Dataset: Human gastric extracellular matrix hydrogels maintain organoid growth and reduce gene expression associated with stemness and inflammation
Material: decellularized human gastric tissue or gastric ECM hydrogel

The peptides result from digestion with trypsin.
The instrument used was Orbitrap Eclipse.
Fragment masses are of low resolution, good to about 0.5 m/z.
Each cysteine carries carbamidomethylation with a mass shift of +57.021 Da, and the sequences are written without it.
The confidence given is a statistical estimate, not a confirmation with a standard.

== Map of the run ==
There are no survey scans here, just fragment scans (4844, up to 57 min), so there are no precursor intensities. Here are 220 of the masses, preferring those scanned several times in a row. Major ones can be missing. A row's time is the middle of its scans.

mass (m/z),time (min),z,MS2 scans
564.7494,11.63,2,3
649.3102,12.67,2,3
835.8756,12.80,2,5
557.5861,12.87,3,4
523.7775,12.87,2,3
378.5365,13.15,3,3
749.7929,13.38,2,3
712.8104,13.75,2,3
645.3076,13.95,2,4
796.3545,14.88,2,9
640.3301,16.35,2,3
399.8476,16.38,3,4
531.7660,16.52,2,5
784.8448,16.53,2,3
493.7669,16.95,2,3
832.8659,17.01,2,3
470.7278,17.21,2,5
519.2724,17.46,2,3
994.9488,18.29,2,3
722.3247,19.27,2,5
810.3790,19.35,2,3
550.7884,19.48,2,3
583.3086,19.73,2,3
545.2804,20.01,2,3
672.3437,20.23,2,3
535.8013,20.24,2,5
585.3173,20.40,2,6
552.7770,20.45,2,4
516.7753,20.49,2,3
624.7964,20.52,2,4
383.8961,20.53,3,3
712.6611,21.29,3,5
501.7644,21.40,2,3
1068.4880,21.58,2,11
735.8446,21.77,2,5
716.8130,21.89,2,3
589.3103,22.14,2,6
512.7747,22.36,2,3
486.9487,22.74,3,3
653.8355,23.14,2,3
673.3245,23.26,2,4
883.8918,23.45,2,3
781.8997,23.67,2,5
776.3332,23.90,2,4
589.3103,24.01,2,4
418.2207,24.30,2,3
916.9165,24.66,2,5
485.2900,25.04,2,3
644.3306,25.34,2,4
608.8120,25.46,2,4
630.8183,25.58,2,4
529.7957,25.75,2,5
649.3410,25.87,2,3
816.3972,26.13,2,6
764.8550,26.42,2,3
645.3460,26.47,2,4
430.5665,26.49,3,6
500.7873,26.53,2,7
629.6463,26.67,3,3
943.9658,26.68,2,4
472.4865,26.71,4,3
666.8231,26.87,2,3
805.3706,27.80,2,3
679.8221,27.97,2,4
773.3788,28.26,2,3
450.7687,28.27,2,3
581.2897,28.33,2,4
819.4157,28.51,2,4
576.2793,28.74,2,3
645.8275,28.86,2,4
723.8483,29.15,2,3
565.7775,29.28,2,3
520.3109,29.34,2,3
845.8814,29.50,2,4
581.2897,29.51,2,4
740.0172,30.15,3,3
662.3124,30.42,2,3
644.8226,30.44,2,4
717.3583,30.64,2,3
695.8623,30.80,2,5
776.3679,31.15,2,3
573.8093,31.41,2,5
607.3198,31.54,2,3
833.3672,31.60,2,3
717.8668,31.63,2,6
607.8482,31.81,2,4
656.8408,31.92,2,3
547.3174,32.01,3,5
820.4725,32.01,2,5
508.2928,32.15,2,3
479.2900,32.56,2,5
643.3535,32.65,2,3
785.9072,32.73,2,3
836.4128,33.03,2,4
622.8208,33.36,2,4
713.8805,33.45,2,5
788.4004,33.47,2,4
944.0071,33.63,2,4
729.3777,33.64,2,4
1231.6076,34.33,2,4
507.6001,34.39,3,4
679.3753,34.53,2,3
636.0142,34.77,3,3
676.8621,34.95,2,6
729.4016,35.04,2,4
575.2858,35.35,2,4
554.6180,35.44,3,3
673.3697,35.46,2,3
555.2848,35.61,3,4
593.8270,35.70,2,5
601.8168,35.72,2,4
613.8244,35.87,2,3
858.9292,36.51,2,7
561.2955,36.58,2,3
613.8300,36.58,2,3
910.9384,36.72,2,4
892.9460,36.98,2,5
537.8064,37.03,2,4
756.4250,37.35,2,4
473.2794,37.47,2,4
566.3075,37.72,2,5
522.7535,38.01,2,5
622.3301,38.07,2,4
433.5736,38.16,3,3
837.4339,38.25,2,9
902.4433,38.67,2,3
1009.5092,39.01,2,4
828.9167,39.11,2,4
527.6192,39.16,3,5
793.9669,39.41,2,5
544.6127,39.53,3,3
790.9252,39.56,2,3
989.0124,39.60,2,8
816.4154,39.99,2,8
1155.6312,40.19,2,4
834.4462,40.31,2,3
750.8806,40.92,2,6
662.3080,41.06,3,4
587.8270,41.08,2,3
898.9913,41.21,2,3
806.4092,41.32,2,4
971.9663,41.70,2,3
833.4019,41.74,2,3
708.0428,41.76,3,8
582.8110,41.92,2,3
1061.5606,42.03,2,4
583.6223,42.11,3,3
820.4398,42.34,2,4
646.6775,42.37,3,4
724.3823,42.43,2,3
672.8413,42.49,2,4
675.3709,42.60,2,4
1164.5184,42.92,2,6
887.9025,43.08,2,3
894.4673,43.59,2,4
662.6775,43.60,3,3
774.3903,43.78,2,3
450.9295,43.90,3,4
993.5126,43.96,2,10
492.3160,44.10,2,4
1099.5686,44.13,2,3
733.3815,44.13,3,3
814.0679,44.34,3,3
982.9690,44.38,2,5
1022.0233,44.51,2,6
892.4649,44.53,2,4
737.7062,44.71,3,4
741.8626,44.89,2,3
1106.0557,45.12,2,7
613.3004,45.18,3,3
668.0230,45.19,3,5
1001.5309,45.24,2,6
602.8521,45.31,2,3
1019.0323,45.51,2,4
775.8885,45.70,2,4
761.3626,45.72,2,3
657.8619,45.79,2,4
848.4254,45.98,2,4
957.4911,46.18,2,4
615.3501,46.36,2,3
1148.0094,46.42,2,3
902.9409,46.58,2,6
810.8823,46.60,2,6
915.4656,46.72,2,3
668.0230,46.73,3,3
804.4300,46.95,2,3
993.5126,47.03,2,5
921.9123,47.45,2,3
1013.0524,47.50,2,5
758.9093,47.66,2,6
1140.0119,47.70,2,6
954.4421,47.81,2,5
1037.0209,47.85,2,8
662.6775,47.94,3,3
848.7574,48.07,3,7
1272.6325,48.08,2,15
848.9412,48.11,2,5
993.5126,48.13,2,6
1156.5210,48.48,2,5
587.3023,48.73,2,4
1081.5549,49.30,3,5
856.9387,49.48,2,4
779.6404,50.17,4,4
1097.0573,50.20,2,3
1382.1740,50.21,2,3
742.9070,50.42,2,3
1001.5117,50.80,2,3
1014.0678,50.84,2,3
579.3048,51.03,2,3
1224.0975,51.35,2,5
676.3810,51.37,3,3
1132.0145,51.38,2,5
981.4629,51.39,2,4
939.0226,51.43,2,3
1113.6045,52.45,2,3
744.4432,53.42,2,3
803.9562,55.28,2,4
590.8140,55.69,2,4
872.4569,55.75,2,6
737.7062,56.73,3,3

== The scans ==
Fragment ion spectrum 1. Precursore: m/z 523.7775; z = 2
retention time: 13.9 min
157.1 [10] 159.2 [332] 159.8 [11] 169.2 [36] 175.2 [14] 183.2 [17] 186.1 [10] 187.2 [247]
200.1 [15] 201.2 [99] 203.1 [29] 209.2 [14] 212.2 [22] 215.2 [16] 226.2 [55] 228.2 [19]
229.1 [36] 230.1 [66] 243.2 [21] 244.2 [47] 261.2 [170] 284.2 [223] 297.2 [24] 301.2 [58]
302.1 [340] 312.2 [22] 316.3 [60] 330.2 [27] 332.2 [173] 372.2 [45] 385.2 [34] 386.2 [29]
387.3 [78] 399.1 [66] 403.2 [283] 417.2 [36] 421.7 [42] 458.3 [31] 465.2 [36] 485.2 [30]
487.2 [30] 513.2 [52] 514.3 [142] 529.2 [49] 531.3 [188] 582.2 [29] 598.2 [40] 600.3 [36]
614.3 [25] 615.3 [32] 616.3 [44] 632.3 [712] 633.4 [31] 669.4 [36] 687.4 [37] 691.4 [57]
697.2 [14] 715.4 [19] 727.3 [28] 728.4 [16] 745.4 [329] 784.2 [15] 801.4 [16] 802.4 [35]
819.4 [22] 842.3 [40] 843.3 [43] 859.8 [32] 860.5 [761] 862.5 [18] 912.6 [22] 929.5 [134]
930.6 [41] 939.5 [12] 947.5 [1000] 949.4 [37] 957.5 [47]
Explained peaks: 159.2 is a2 | 169.2 is b2-H2O | 187.2 is b2 | 243.2 is y2-H2O | 244.2 is y2-NH3 | 261.2 is y2 | 284.2 is b3-H2O | 302.1 is b3 | 332.2 is y3 | 385.2 is y4-H2O | 387.3 is a4 | 403.2 is y4 | 531.3 is y5 | 614.3 is y6-H2O | 615.3 is y6-NH3 | 632.3 is y6 | 633.4 is y6 M+1 | 687.4 is a7 | 715.4 is b7 | 727.3 is y7-H2O | 745.4 is y7 | 860.5 is y8 | 929.5 is y9-H2O | 930.6 is y9-H2O M+1 | 947.5 is y9
Candidate sequences:
#1 VSDLTQAANK - 99%

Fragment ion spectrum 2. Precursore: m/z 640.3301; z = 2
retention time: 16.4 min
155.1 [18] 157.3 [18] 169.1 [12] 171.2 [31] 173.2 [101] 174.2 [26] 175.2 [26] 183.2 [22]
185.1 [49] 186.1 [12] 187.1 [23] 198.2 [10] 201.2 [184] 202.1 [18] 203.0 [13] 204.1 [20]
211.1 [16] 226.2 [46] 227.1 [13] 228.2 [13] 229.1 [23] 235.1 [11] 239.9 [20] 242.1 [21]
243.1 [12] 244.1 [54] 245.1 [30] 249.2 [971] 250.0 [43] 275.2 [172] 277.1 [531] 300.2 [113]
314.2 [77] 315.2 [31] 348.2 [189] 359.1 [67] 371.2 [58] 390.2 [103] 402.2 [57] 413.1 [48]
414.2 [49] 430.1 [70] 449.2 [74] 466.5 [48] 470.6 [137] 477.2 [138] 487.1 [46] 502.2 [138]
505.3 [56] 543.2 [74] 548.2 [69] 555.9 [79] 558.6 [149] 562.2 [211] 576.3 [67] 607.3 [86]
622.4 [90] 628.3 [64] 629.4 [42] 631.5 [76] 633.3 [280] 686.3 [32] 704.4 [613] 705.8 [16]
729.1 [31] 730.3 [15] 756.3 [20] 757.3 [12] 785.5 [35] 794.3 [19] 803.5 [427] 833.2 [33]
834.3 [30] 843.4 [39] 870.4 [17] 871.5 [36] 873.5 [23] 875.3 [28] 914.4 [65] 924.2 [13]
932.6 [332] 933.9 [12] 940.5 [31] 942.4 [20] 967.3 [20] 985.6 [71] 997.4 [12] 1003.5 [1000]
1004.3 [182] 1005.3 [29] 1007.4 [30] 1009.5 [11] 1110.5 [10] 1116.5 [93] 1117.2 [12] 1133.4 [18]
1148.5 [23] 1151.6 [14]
Explained peaks: 249.2 is a2 | 275.2 is y2 | 277.1 is b2 | 348.2 is b3 | 390.2 is y3 | 402.2 is y8++ | 449.2 is a4 | 477.2 is b4 | 487.1 is y4-H2O | 502.2 is y10++ | 505.3 is y4 | 562.2 is y5 | 576.3 is b5 | 633.3 is y6 | 686.3 is y7-H2O | 704.4 is y7 | 785.5 is y8-H2O | 803.5 is y8 | 914.4 is y9-H2O | 932.6 is y9 | 1003.5 is y10 | 1004.3 is y10 M+1 | 1116.5 is y11 or b11-NH3
Candidate sequences:
#1 YLAEVAAGDDKK - 99%

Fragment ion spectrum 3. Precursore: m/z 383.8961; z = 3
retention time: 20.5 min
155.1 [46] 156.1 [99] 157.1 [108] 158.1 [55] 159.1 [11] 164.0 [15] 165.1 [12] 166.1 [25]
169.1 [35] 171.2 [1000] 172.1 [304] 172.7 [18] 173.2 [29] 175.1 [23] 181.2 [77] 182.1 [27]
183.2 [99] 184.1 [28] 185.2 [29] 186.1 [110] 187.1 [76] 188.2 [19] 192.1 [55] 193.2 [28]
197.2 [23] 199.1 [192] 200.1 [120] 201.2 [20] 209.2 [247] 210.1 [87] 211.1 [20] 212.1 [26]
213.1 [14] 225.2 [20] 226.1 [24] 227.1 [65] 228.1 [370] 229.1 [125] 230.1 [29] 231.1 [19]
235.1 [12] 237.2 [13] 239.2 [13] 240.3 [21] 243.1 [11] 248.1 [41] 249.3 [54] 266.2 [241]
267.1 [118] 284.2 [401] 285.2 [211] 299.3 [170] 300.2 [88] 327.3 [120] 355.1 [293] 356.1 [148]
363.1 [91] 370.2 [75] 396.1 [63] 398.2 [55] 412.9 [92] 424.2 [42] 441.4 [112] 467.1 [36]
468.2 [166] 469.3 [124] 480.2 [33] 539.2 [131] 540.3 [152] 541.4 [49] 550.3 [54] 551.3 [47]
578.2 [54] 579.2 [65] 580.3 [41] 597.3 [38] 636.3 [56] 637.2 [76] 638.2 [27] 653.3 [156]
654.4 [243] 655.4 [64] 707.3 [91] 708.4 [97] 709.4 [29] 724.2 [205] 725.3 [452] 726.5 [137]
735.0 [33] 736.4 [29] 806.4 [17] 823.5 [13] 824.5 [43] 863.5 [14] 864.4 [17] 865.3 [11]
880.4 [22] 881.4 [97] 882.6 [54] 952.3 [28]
Explained peaks: 171.2 is a2 | 199.1 is b2 | 284.2 is y2 | 327.3 is y6++ | 355.1 is y3 | 363.1 is y7++ | 468.2 is y4 | 539.2 is y5 | 653.3 is y6 | 707.3 is y7-NH3 | 724.2 is y7 | 880.4 is y9
Candidate sequences:
#1 VVAGVANALAHK - 99%

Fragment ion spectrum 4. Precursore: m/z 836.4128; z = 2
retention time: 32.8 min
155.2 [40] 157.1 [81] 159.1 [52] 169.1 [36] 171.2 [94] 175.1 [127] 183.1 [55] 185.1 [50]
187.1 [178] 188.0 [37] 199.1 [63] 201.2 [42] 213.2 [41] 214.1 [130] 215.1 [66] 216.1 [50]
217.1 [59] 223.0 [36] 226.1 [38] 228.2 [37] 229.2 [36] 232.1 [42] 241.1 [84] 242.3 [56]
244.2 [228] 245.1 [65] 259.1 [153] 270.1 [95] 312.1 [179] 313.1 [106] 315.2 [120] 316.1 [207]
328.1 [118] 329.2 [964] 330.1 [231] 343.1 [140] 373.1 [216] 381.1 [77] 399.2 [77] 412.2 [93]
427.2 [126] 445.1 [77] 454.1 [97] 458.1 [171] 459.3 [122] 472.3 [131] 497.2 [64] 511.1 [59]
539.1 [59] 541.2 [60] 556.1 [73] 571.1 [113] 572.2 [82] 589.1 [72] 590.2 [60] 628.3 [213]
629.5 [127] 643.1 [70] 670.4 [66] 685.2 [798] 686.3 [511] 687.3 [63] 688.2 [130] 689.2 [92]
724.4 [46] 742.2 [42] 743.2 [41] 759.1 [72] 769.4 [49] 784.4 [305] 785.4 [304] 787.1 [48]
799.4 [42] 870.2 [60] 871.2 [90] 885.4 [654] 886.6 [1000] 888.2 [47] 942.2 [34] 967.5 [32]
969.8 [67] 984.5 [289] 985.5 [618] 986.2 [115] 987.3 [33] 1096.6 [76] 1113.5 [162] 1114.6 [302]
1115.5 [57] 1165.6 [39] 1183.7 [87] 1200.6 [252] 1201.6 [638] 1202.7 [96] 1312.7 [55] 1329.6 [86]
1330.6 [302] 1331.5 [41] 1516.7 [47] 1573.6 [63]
Explained peaks: 157.1 is b2 | 175.1 is y1 | 214.1 is b3 | 232.1 is y2 | 312.1 is y3-NH3 | 315.2 is a4 | 329.2 is y3 | 343.1 is b4 | 454.1 is b5-H2O | 458.1 is y4 | 472.3 is b5 | 541.2 is b6-H2O | 628.3 is y6 | 685.2 is y7 | 688.2 is b7 | 769.4 is b8-H2O | 784.4 is y8 | 885.4 is y9 | 888.2 is b9 | 967.5 is y10-NH3 | 984.5 is y10 | 1096.6 is y11-NH3 | 1113.5 is y11 | 1200.6 is y12 | 1329.6 is y13
Candidate sequences:
#1 VGGEESEVTVGGLEPGR - 99%

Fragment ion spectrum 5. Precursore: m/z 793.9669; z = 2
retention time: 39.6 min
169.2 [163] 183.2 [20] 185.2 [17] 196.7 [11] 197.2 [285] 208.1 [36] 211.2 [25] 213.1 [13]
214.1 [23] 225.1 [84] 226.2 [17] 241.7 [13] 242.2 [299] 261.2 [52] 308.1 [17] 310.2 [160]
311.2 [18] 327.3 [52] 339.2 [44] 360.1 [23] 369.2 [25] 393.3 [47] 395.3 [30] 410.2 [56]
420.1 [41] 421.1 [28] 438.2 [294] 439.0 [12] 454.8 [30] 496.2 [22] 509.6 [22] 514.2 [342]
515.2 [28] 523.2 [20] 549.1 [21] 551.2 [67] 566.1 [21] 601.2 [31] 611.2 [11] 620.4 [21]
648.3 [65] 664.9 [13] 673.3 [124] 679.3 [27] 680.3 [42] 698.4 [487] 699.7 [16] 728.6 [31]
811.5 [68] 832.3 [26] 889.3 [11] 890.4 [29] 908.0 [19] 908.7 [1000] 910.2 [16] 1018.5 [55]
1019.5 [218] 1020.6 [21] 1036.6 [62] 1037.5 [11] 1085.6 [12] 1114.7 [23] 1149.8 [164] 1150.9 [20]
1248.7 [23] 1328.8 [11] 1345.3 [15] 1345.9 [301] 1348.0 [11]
Explained peaks: 214.1 is a2 | 225.1 is b2-NH3 | 242.2 is b2 | 261.2 is y3 | 339.2 is b3 | 420.1 is b4-H2O | 438.2 is b4 | 439.0 is b4 M+1 | 454.8 is y10++ | 496.2 is y6-H2O | 514.2 is y6 | 515.2 is y6 M+1 | 551.2 is b5 | 601.2 is y7 | 673.3 is y14++ | 679.3 is b6 | 680.3 is y8-H2O | 698.4 is y8 | 811.5 is y9 | 908.7 is y10 | 1018.5 is y11-H2O | 1019.5 is y11-NH3 | 1020.6 is y11-NH3 M+1 | 1036.6 is y11 | 1037.5 is y11 M+1 | 1149.8 is y12 | 1150.9 is y12 M+1 | 1248.7 is y13 | 1345.9 is y14
Candidate sequences:
#1 LQPVLQPLPSPGVGGK - 99%

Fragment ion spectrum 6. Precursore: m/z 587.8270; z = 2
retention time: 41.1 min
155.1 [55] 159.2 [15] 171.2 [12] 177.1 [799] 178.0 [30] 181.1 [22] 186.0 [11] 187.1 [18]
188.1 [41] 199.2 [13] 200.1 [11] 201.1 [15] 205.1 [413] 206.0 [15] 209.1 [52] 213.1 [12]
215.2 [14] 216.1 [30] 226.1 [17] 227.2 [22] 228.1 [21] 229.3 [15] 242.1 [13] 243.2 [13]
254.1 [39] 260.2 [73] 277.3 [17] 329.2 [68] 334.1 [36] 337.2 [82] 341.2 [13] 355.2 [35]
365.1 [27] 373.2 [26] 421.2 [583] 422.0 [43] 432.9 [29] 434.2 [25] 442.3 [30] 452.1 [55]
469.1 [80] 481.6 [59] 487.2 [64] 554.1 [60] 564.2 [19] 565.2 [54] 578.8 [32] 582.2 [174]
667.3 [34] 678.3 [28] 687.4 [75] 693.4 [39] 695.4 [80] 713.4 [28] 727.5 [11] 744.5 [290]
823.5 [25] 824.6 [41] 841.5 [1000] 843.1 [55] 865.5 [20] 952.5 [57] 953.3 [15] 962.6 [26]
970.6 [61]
Explained peaks: 177.1 is a2 | 205.1 is b2 | 260.2 is y2 | 334.1 is b3 | 373.2 is y3 | 421.2 is y8++ | 487.2 is y4 | 578.8 is parent-H2O++ | 687.4 is y6 | 744.5 is y7 | 823.5 is y8-H2O | 841.5 is y8 | 952.5 is y9-H2O | 953.3 is y9-H2O M+1 | 970.6 is y9
Candidate sequences:
#1 GFEPGVTNILK - 99%

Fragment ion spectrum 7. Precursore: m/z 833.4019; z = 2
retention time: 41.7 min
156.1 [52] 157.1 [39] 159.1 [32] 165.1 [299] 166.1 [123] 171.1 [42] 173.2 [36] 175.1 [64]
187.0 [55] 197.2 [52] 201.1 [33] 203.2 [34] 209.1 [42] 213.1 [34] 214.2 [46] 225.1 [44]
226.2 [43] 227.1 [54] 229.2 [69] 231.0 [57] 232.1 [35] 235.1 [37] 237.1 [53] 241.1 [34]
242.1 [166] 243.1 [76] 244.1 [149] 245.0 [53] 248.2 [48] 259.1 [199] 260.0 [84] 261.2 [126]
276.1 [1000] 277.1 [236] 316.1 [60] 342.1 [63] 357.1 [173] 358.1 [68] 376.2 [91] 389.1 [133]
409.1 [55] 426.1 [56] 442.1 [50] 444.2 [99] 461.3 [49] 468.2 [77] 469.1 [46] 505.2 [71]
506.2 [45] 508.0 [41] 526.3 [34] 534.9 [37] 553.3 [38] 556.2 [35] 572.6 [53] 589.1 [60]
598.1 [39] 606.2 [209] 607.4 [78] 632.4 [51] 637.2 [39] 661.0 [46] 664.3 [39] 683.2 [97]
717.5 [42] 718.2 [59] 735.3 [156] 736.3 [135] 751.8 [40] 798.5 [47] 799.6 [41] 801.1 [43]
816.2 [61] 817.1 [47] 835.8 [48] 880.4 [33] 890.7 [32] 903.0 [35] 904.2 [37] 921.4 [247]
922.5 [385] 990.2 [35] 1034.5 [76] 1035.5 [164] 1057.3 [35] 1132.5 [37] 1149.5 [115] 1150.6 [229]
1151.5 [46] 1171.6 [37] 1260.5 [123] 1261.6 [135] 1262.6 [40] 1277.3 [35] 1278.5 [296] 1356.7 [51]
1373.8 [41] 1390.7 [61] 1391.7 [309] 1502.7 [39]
Explained peaks: 244.1 is y2-NH3 | 248.2 is a2 | 259.1 is b2-NH3 | 261.2 is y2 | 276.1 is b2 | 376.2 is y3 | 389.1 is b3 | 505.2 is y4 | 606.2 is y5 | 632.4 is b5 | 717.5 is a6 | 718.2 is y6-NH3 | 735.3 is y6 | 921.4 is y8 | 1034.5 is y9 | 1132.5 is y10-NH3 | 1149.5 is y10 | 1260.5 is y11-NH3 | 1390.7 is y12 | 1502.7 is b13-NH3
Candidate sequences:
#1 FQIQDISVETEDNK - 99%

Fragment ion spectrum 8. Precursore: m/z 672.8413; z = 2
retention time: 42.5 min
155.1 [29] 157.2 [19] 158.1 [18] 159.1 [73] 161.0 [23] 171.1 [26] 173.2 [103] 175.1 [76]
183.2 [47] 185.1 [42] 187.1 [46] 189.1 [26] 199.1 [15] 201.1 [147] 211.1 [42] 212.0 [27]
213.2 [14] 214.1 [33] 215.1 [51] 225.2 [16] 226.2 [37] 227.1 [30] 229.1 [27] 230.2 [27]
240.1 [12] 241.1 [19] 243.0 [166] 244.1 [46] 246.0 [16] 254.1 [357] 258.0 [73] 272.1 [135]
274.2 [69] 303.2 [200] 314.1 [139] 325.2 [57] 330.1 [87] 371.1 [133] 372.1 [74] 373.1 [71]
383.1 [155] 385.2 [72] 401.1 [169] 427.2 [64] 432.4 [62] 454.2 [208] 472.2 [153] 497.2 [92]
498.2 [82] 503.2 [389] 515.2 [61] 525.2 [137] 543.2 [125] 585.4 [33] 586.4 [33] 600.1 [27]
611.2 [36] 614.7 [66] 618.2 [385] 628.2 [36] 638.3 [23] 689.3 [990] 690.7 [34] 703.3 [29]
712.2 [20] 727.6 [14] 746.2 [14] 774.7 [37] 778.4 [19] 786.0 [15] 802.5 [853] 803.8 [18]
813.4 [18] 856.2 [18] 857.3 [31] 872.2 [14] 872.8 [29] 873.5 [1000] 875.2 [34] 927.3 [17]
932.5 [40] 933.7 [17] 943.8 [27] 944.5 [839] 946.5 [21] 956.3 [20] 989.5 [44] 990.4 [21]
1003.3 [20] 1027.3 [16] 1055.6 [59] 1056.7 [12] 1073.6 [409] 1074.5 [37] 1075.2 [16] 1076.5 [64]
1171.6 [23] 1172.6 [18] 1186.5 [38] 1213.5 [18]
Explained peaks: 159.1 is b2 | 175.1 is y1 | 254.1 is b3-H2O | 272.1 is b3 | 303.2 is y2 | 383.1 is b4-H2O | 401.1 is b4 | 432.4 is y3 | 454.2 is b5-H2O | 472.2 is b5 | 503.2 is y4 | 515.2 is a6 | 525.2 is b6-H2O | 543.2 is b6 | 618.2 is y5 | 638.3 is b7-H2O | 689.3 is y6 | 802.5 is y7 | 873.5 is y8 | 944.5 is y9 | 1055.6 is y10-H2O | 1056.7 is y10-H2O M+1 | 1073.6 is y10 | 1074.5 is y10 M+1 | 1186.5 is y11
Candidate sequences:
#1 ASLEAAIADAEQR - 99%

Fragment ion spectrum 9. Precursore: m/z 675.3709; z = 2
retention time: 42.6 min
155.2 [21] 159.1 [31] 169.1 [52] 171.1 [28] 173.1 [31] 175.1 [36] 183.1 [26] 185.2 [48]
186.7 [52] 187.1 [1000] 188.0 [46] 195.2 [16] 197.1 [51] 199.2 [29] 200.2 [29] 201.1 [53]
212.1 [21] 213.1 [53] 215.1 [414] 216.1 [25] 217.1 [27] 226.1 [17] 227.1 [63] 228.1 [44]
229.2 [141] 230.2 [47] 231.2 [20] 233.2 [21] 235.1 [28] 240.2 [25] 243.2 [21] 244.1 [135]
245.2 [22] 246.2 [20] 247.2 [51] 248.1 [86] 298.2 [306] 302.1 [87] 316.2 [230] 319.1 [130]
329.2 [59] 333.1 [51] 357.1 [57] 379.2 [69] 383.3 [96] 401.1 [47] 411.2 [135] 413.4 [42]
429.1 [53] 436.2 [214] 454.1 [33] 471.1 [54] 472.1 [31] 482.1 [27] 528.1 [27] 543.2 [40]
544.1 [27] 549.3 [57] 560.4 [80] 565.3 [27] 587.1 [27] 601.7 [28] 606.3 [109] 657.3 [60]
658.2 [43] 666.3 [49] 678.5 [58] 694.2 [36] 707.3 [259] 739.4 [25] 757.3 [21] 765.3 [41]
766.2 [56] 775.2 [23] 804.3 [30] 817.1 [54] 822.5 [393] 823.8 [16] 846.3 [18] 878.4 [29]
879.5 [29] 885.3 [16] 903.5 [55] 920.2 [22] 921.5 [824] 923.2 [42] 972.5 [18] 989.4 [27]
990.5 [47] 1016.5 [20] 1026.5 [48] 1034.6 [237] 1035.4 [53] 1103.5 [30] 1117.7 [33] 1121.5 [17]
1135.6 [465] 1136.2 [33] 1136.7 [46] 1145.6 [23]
Explained peaks: 187.1 is a2 | 197.1 is b2-H2O | 215.1 is b2 | 248.1 is y2 | 298.2 is b3-H2O | 316.2 is b3 | 379.2 is y3 | 411.2 is b4-H2O | 436.2 is y4 | 549.3 is y5 | 606.3 is y6 | 707.3 is y7 | 822.5 is y8 | 903.5 is y9-H2O | 921.5 is y9 | 1016.5 is y10-H2O | 1034.6 is y10 | 1035.4 is y10 M+1 | 1117.7 is y11-H2O | 1135.6 is y11
Candidate sequences:
#1 TLTIVDTGIGMTK - 50%
#2 TLTLVDTGIGMTK - 50%
Leucine and isoleucine cannot be told apart here.

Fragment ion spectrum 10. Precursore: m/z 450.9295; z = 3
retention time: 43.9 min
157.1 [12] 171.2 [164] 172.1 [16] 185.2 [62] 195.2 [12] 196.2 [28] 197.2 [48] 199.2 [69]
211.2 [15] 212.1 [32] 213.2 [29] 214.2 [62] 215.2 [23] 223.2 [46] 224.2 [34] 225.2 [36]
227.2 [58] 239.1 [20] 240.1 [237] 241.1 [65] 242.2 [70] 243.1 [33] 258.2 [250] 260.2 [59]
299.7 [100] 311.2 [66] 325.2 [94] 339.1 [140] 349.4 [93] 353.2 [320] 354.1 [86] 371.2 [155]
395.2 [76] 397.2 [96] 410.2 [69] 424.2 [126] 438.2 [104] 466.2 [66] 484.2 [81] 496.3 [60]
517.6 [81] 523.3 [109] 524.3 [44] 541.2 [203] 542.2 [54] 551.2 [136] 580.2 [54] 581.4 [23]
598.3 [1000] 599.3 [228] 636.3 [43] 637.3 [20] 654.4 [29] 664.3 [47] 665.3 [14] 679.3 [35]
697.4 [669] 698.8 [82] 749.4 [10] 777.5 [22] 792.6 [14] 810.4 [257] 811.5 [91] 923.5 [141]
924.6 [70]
Explained peaks: 171.2 is b2 | 199.2 is y3++ | 242.2 is y2-H2O | 260.2 is y2 | 299.7 is y6++ | 349.4 is y7++ | 397.2 is y3 | 410.2 is b4-H2O | 466.2 is y4-H2O | 484.2 is y4 | 523.3 is b5-H2O or y5-H2O | 541.2 is y5 or b5 | 580.2 is y6-H2O | 581.4 is y6-H2O M+1 | 598.3 is y6 | 599.3 is y6 M+1 | 636.3 is b6-H2O | 654.4 is b6 | 697.4 is y7 | 810.4 is y8 or b8 | 923.5 is y9 | 924.6 is y9 M+1
Candidate sequences:
#1 GLEQLLVGGSHLK - 99%

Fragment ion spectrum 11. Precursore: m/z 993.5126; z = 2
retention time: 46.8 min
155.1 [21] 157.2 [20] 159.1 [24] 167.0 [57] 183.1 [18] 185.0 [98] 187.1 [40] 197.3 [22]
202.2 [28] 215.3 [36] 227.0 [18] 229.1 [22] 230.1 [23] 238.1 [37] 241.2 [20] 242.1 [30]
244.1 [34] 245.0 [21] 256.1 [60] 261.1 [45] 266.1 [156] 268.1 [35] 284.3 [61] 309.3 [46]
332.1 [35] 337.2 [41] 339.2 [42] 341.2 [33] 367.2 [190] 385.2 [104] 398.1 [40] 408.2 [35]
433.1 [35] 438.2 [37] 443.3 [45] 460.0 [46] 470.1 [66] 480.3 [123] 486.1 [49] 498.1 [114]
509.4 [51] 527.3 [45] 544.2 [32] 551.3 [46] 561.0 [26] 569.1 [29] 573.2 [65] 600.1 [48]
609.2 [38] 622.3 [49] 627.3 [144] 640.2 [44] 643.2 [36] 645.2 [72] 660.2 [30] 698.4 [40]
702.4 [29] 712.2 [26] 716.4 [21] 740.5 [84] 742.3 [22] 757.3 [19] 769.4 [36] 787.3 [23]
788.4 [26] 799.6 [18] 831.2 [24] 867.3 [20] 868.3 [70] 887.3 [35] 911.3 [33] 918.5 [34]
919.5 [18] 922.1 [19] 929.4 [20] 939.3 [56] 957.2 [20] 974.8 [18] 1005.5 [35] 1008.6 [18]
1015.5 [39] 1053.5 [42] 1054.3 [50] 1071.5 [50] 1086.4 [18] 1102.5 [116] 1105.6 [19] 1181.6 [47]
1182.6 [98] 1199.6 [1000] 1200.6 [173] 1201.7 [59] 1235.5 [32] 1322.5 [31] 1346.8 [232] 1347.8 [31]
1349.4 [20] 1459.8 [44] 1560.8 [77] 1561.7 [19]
Explained peaks: 244.1 is y2-NH3 | 261.1 is y2 | 309.3 is b4-H2O | 332.1 is y3 | 408.2 is b5-H2O | 443.3 is y4-NH3 | 509.4 is b6-H2O | 527.3 is b6 | 573.2 is y5 | 622.3 is b7-H2O | 702.4 is y6 | 769.4 is b8-H2O | 918.5 is y8 | 919.5 is y8 M+1 | 1005.5 is y9 | 1102.5 is y10 | 1181.6 is y11-H2O | 1182.6 is y11-NH3 | 1199.6 is y11 | 1200.6 is y11 M+1 | 1346.8 is y12 | 1347.8 is y12 M+1 | 1459.8 is y13 | 1560.8 is y14 | 1561.7 is y14 M+1
Candidate sequences:
#1 AAPSVTLFPPSSEELQANK - 99%

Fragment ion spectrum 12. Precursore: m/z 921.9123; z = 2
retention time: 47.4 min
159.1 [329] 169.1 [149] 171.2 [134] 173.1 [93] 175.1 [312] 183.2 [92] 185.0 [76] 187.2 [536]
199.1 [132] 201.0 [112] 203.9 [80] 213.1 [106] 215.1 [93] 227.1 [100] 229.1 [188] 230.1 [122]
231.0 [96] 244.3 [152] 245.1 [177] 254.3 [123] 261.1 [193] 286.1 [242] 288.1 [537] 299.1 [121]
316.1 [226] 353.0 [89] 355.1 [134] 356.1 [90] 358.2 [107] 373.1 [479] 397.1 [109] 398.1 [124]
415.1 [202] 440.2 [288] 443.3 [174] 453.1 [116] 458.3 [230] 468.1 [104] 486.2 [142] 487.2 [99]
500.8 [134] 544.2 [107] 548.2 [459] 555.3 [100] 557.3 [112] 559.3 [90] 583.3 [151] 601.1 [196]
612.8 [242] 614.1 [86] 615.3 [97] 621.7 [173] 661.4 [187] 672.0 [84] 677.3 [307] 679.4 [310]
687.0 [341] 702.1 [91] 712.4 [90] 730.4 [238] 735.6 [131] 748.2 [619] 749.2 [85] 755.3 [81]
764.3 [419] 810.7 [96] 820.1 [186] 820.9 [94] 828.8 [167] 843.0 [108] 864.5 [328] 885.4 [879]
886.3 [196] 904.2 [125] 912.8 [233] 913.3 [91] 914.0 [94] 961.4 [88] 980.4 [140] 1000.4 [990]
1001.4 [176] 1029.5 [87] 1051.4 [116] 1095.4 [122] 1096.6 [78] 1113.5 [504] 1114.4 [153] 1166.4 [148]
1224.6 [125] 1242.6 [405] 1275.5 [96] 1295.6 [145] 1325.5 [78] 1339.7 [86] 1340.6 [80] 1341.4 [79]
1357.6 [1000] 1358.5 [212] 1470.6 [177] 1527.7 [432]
Explained peaks: 159.1 is a2 | 169.1 is b2-H2O | 175.1 is y1 | 187.2 is b2 | 288.1 is y2 | 316.1 is b3 | 355.1 is b4-H2O | 373.1 is b4 | 468.1 is b5-H2O | 486.2 is b5 | 500.8 is y8++ | 548.2 is y4 | 557.3 is y9++ | 601.1 is b6 | 677.3 is y5 | 679.4 is y11++ | 730.4 is b7 or y6-H2O | 748.2 is y6 | 749.2 is y6 M+1 | 764.3 is y13++ | 864.5 is y15++ | 885.4 is y7 | 886.3 is y7 M+1 | 912.8 is parent-H2O++ | 1000.4 is y8 | 1001.4 is y8 M+1 | 1095.4 is b10 | 1096.6 is b10 M+1 | 1113.5 is y9 | 1114.4 is y9 M+1 | 1166.4 is b11 | 1242.6 is y10 | 1295.6 is b12 | 1357.6 is y11 | 1358.5 is y11 M+1 | 1470.6 is y12 | 1527.7 is y13
Candidate sequences:
#1 DAEGLDEIDHAEMELR - 99%

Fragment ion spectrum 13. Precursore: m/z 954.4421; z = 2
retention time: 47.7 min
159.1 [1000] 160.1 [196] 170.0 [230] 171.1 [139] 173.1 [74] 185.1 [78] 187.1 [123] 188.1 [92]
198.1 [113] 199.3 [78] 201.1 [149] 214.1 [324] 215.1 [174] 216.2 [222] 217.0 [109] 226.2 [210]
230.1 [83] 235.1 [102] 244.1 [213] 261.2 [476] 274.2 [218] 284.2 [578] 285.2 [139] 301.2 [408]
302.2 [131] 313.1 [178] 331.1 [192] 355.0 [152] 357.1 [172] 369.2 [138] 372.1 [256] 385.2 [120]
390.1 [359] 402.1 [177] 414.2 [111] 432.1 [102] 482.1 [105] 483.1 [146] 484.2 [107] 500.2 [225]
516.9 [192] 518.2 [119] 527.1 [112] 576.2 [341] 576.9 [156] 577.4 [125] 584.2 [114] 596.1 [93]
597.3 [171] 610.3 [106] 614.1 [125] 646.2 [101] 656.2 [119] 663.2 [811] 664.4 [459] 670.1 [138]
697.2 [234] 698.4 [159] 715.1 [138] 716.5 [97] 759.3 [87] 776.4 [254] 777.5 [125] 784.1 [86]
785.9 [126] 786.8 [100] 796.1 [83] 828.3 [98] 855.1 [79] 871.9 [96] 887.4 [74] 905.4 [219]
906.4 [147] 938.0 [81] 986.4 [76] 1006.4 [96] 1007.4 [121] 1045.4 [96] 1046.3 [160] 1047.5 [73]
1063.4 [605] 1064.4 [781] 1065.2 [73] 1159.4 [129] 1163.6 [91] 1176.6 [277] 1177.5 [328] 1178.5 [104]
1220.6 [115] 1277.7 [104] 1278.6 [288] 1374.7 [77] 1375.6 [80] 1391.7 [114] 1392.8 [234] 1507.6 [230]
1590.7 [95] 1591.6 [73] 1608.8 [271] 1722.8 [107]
Explained peaks: 244.1 is y2-NH3 | 261.2 is y2 | 284.2 is b2-NH3 | 301.2 is b2 | 372.1 is y3-H2O | 390.1 is y3 | 402.1 is b3 | 500.2 is b4-NH3 | 576.2 is y4 | 663.2 is y5 | 664.4 is y5 M+1 | 715.1 is b6-NH3 | 759.3 is y6-NH3 | 776.4 is y6 | 777.5 is y6 M+1 | 828.3 is b7-NH3 | 887.4 is y7-H2O | 905.4 is y7 | 906.4 is y7 M+1 | 986.4 is b9-NH3 | 1006.4 is y8 | 1063.4 is y9 | 1176.6 is y10 | 1277.7 is y11 | 1374.7 is y12-NH3 | 1375.6 is y12-NH3 M+1 | 1391.7 is y12 | 1590.7 is y14-NH3 | 1591.6 is y14-NH3 M+1
Candidate sequences:
#1 WNTDNTLGTEISWENK - 99%

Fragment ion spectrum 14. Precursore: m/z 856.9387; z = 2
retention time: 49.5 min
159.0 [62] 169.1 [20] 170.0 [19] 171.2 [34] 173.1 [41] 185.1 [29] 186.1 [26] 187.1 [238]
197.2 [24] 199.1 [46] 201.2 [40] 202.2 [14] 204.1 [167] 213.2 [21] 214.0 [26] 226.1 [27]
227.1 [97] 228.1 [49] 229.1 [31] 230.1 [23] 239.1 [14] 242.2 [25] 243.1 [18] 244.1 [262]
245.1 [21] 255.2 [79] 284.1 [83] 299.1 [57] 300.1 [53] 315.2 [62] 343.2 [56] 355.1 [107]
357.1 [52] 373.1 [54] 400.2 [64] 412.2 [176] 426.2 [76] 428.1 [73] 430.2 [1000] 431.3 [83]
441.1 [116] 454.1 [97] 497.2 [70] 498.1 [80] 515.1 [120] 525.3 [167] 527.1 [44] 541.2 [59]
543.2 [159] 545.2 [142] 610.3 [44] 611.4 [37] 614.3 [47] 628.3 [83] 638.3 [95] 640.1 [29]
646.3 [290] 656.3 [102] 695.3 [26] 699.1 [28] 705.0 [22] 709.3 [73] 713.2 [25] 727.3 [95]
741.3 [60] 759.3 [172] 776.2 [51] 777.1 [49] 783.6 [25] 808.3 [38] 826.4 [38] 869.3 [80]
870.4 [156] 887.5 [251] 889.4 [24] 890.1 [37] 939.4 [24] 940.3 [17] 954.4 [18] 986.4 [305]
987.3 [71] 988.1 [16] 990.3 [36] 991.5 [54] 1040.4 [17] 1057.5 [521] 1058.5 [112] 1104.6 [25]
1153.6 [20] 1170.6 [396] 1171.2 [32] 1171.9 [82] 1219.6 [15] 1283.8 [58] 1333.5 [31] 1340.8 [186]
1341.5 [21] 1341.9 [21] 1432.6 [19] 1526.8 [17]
Explained peaks: 159.0 is a2 | 169.1 is b2-H2O | 187.1 is b2 | 204.1 is y2 | 226.1 is b3-H2O | 244.1 is b3 | 315.2 is y3-H2O | 355.1 is b4-H2O | 373.1 is b4 | 412.2 is y4-H2O or b5-H2O | 430.2 is y4 | 431.3 is y4 M+1 | 515.1 is a6 | 525.3 is b6-H2O | 527.1 is y5-H2O | 543.2 is b6 | 545.2 is y5 | 628.3 is a7 or y6-H2O | 638.3 is b7-H2O | 646.3 is y6 | 656.3 is b7 | 709.3 is b8-H2O | 727.3 is b8 | 741.3 is y7-H2O | 759.3 is y7 | 826.4 is b9 | 870.4 is y8-NH3 | 887.5 is y8 | 954.4 is b10 | 986.4 is y9 | 987.3 is y9 M+1 | 1057.5 is y10 | 1058.5 is y10 M+1 | 1170.6 is y11 | 1340.8 is y13 | 1526.8 is y15
Candidate sequences:
#1 DAGEGLLAVQITDPEGK - 99%

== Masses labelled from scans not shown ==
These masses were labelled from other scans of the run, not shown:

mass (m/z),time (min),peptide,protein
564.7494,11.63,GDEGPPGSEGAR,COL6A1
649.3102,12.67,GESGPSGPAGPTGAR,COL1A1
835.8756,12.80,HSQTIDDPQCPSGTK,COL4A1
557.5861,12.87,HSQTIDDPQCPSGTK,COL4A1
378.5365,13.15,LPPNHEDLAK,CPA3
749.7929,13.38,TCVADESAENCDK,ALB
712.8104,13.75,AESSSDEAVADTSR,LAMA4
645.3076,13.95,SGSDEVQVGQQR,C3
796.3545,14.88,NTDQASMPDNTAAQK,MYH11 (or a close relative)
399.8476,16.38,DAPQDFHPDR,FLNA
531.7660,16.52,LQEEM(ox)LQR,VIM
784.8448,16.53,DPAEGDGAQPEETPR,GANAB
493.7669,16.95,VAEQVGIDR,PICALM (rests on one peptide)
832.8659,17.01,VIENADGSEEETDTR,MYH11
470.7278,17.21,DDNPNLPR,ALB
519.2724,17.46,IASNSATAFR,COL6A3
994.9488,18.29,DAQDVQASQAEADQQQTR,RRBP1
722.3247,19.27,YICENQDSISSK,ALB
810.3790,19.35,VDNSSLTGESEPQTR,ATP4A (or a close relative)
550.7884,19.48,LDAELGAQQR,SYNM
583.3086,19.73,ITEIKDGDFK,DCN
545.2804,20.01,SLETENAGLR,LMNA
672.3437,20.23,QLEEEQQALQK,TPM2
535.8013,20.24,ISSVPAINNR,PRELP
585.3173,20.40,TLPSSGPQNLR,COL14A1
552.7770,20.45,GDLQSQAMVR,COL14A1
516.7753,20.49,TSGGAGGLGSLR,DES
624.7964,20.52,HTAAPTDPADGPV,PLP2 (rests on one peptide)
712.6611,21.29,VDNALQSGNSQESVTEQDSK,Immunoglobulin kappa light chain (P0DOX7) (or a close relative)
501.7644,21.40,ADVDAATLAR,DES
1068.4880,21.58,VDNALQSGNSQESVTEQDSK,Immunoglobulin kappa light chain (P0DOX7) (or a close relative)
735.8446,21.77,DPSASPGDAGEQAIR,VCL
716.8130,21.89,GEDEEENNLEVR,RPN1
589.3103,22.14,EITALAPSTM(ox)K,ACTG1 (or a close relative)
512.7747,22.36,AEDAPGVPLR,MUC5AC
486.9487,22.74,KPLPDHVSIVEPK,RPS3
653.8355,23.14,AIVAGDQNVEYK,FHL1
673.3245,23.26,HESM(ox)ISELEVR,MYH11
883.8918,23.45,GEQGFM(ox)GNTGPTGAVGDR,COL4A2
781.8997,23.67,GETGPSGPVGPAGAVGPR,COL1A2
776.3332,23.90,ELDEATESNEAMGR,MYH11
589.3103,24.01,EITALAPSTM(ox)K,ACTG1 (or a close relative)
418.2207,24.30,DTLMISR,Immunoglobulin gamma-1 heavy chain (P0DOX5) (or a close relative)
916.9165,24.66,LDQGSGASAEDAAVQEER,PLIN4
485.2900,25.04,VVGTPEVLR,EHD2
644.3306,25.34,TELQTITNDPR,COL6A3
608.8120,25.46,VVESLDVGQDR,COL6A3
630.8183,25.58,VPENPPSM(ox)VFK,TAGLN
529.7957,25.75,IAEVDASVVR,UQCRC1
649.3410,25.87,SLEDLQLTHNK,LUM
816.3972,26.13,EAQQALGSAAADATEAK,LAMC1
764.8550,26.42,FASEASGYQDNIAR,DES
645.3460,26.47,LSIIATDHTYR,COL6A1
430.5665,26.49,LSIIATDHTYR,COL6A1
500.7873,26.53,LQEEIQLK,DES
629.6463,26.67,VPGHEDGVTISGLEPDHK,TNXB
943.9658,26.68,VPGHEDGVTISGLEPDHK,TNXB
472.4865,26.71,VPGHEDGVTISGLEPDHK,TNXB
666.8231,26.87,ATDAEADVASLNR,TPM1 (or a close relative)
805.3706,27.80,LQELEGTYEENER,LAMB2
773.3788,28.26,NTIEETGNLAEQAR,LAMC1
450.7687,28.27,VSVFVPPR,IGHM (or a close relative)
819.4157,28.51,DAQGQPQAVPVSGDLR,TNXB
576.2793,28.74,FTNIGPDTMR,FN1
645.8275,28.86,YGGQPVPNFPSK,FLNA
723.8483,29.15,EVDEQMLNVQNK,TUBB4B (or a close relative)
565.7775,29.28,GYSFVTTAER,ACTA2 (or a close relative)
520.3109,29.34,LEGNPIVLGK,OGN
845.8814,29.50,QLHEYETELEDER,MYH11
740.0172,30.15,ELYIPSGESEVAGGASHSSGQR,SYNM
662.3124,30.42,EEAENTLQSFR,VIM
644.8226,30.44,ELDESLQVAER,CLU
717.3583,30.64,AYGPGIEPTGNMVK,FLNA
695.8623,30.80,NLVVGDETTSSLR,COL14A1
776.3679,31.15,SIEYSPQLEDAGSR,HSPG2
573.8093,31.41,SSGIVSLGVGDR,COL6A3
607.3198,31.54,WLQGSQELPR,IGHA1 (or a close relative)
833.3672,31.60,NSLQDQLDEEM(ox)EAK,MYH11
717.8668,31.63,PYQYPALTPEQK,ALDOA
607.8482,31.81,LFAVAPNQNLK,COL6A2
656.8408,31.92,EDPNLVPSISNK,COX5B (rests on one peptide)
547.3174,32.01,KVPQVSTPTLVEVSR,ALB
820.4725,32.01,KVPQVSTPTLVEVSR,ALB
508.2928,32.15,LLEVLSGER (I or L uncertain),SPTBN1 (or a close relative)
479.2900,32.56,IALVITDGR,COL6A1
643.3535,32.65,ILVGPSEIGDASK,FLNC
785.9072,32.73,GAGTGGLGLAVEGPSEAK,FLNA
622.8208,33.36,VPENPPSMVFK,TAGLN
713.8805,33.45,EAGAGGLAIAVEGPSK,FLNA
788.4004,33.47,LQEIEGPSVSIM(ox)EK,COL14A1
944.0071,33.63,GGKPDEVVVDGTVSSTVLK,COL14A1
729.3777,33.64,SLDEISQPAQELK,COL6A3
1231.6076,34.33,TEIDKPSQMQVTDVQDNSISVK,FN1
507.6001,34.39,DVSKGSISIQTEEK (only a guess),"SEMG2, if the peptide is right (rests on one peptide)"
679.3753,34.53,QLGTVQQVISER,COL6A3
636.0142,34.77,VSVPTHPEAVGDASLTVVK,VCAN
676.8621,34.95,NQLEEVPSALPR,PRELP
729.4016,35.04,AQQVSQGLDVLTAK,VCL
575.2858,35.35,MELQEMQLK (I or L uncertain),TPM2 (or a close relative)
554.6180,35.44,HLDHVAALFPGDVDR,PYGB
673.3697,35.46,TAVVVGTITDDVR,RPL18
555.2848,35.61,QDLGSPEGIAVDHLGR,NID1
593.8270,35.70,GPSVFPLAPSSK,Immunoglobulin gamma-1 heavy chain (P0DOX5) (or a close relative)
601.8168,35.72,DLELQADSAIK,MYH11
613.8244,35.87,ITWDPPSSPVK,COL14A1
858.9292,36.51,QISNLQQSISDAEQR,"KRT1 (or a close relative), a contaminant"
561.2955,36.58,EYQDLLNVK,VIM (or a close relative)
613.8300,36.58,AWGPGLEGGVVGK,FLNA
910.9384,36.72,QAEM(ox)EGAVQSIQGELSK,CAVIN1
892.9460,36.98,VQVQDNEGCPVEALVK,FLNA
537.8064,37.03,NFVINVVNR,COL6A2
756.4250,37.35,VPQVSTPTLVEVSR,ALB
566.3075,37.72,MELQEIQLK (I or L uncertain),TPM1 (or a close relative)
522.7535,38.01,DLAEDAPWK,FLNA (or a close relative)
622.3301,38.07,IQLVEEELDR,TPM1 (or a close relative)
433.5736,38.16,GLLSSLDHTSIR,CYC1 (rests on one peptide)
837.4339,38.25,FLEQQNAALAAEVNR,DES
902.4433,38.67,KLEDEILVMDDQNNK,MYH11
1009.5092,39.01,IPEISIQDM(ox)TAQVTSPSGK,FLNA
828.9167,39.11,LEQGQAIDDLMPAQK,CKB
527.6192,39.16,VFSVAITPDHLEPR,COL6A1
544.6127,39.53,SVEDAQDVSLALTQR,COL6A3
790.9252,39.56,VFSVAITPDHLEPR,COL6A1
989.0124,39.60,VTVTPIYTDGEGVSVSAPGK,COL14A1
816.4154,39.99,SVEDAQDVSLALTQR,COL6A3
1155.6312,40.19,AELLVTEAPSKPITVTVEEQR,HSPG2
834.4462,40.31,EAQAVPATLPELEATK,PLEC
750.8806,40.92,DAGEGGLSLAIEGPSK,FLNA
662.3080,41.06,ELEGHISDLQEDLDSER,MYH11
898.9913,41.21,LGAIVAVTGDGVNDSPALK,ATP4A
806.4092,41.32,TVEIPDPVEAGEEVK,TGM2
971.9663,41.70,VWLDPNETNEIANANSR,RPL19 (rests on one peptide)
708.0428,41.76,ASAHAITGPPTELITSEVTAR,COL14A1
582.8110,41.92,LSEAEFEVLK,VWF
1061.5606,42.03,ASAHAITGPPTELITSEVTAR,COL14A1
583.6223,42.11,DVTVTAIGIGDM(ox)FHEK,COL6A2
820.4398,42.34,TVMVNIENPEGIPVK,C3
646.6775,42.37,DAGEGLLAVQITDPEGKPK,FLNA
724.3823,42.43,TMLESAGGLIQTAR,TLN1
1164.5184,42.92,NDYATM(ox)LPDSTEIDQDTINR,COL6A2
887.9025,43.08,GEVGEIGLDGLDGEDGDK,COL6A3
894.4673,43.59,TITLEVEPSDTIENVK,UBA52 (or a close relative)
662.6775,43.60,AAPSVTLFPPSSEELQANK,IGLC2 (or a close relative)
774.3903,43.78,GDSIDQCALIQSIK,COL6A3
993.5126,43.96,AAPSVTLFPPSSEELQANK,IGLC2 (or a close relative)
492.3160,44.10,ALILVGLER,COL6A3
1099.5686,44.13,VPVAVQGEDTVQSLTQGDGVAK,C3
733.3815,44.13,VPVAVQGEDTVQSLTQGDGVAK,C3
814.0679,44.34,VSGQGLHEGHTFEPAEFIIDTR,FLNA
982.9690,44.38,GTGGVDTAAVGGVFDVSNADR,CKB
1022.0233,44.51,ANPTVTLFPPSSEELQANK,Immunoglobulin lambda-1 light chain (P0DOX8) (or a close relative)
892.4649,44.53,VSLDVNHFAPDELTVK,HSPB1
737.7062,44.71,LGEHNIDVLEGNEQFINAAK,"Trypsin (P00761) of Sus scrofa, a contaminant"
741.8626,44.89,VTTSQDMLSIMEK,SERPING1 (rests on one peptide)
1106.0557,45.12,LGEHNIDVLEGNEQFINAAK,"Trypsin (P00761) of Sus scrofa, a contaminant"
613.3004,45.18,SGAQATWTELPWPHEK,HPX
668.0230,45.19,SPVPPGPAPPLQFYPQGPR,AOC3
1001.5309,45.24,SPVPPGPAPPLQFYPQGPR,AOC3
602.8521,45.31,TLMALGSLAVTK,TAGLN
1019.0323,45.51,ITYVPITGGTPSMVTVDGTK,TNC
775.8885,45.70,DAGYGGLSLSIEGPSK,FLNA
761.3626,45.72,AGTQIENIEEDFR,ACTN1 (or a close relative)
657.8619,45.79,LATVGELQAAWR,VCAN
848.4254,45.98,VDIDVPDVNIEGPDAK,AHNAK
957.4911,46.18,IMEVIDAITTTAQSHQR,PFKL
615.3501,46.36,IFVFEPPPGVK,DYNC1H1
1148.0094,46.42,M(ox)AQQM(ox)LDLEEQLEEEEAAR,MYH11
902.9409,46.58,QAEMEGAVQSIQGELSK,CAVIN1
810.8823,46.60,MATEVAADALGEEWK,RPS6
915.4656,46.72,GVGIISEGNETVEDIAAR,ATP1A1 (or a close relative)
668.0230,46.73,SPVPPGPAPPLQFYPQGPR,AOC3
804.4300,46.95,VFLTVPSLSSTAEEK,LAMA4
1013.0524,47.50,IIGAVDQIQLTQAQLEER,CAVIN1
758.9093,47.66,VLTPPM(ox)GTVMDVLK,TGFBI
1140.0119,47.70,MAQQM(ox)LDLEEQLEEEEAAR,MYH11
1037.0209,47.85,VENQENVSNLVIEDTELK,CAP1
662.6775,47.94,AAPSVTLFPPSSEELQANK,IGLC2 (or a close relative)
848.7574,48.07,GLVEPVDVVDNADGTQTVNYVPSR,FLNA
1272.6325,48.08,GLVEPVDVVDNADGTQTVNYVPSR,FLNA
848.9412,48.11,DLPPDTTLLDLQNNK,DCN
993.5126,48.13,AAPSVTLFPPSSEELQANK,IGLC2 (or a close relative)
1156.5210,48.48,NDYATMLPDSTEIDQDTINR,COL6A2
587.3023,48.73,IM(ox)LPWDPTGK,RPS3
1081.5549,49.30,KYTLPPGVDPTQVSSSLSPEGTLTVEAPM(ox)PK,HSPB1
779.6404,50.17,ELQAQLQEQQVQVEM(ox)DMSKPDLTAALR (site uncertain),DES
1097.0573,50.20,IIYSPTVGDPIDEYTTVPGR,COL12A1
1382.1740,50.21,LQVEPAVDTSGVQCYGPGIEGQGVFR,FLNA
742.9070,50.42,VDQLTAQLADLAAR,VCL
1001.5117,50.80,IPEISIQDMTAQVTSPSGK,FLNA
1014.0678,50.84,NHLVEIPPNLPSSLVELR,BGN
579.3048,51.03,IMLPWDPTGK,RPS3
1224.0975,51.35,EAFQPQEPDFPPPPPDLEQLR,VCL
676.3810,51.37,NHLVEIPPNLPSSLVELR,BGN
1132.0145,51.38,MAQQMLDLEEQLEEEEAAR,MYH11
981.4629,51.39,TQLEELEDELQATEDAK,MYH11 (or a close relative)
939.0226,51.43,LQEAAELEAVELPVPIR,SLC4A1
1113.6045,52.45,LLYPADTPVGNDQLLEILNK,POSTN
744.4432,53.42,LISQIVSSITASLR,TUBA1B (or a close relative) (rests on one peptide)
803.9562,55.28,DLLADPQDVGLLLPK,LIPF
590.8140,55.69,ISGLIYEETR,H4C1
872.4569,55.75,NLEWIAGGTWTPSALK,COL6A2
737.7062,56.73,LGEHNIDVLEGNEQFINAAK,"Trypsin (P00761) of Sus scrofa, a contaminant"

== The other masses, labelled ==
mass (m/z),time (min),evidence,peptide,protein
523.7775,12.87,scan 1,VSDLTQAANK,DES
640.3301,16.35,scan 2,YLAEVAAGDDKK,YWHAZ
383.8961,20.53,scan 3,VVAGVANALAHK,HBB (or a close relative)
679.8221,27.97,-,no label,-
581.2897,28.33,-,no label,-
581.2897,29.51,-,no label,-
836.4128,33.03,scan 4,VGGEESEVTVGGLEPGR,TNXB
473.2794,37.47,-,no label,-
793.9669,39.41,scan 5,LQPVLQPLPSPGVGGK,COL6A3
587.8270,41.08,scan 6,GFEPGVTNILK,POSTN
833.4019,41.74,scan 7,FQIQDISVETEDNK,SPTBN1 (or a close relative)
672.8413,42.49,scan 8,ASLEAAIADAEQR,KRT8 (or a close relative)
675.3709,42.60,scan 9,TLTIVDTGIGMTK (I or L uncertain),HSP90AA1 (or a close relative)
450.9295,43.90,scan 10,GLEQLLVGGSHLK,COL6A1
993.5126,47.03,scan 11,AAPSVTLFPPSSEELQANK,IGLC2 (or a close relative)
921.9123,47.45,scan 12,DAEGLDEIDHAEMELR,ATP2B4
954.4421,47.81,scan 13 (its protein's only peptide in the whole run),WNTDNTLGTEISWENK,VDAC3 (rests on one peptide)
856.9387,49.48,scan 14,DAGEGLLAVQITDPEGK,FLNA

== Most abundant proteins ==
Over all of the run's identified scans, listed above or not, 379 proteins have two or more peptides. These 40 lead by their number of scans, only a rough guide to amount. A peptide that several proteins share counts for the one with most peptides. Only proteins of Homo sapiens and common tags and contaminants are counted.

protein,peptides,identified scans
"Myosin-11 (MYH11, P35749)",68,207
"Filamin-A (FLNA, P21333)",54,174
"Collagen alpha-3(VI) chain (COL6A3, P12111)",54,133
"Collagen alpha-1(XIV) chain (COL14A1, Q05707)",25,89
"Tenascin-X (TNXB, P22105)",45,85
"Neuroblast differentiation-associated protein AHNAK (AHNAK, Q09666)",56,81
"Collagen alpha-1(VI) chain (COL6A1, P12109)",16,81
"Albumin (ALB, P02768)",17,61
"Basement membrane-specific heparan sulfate proteoglycan core protein (HSPG2, P98160)",29,59
"Vinculin (VCL, P18206)",25,59
"Collagen alpha-2(VI) chain (COL6A2, P12110)",13,59
"Actin, cytoplasmic 2 (ACTG1, P63261) (or a close relative)",10,58
"Myosin-9 (MYH9, P35579)",28,54
"Vimentin (VIM, P08670)",21,53
"Desmin (DES, P17661)",16,52
"Filamin-C (FLNC, Q14315)",26,50
"Alpha-actinin-1 (ACTN1, P12814)",16,48
"Plectin (PLEC, Q15149)",37,47
"Talin-1 (TLN1, Q9Y490)",27,47
"Spectrin alpha chain, non-erythrocytic 1 (SPTAN1, Q13813)",30,45
"Prelamin-A/C (LMNA, P02545)",26,45
"Collagen alpha-1(I) chain (COL1A1, P02452)",9,44
"Fibronectin (FN1, P02751)",20,41
"Trypsin (P00761, Sus scrofa), a common contaminant",5,38
"Immunoglobulin lambda constant 2 (IGLC2, P0DOY2) (or a close relative)",2,34
"Mucin-5AC (MUC5AC, P98088)",16,33
"Keratin, type II cytoskeletal 1 (KRT1, P04264), a common contaminant",15,33
"Transgelin (TAGLN, Q01995)",11,33
"Laminin subunit beta-2 (LAMB2, P55268)",19,32
"Synemin (SYNM, O15061)",19,32
"Spectrin beta chain, non-erythrocytic 1 (SPTBN1, Q01082)",20,31
"EMILIN-1 (EMILIN1, Q9Y6C2)",15,31
"Complement C3 (C3, P01024)",15,30
"Laminin subunit alpha-5 (LAMA5, O15230)",17,29
"Collagen alpha-1(XII) chain (COL12A1, Q99715)",16,29
"Tropomyosin alpha-1 chain (TPM1, P09493)",10,28
"Laminin subunit gamma-1 (LAMC1, P11047)",12,27
"Annexin A6 (ANXA6, P08133)",13,26
"Tenascin (TNC, P24821)",12,25
"Amine oxidase [copper-containing] 3 (AOC3, Q16853)",6,25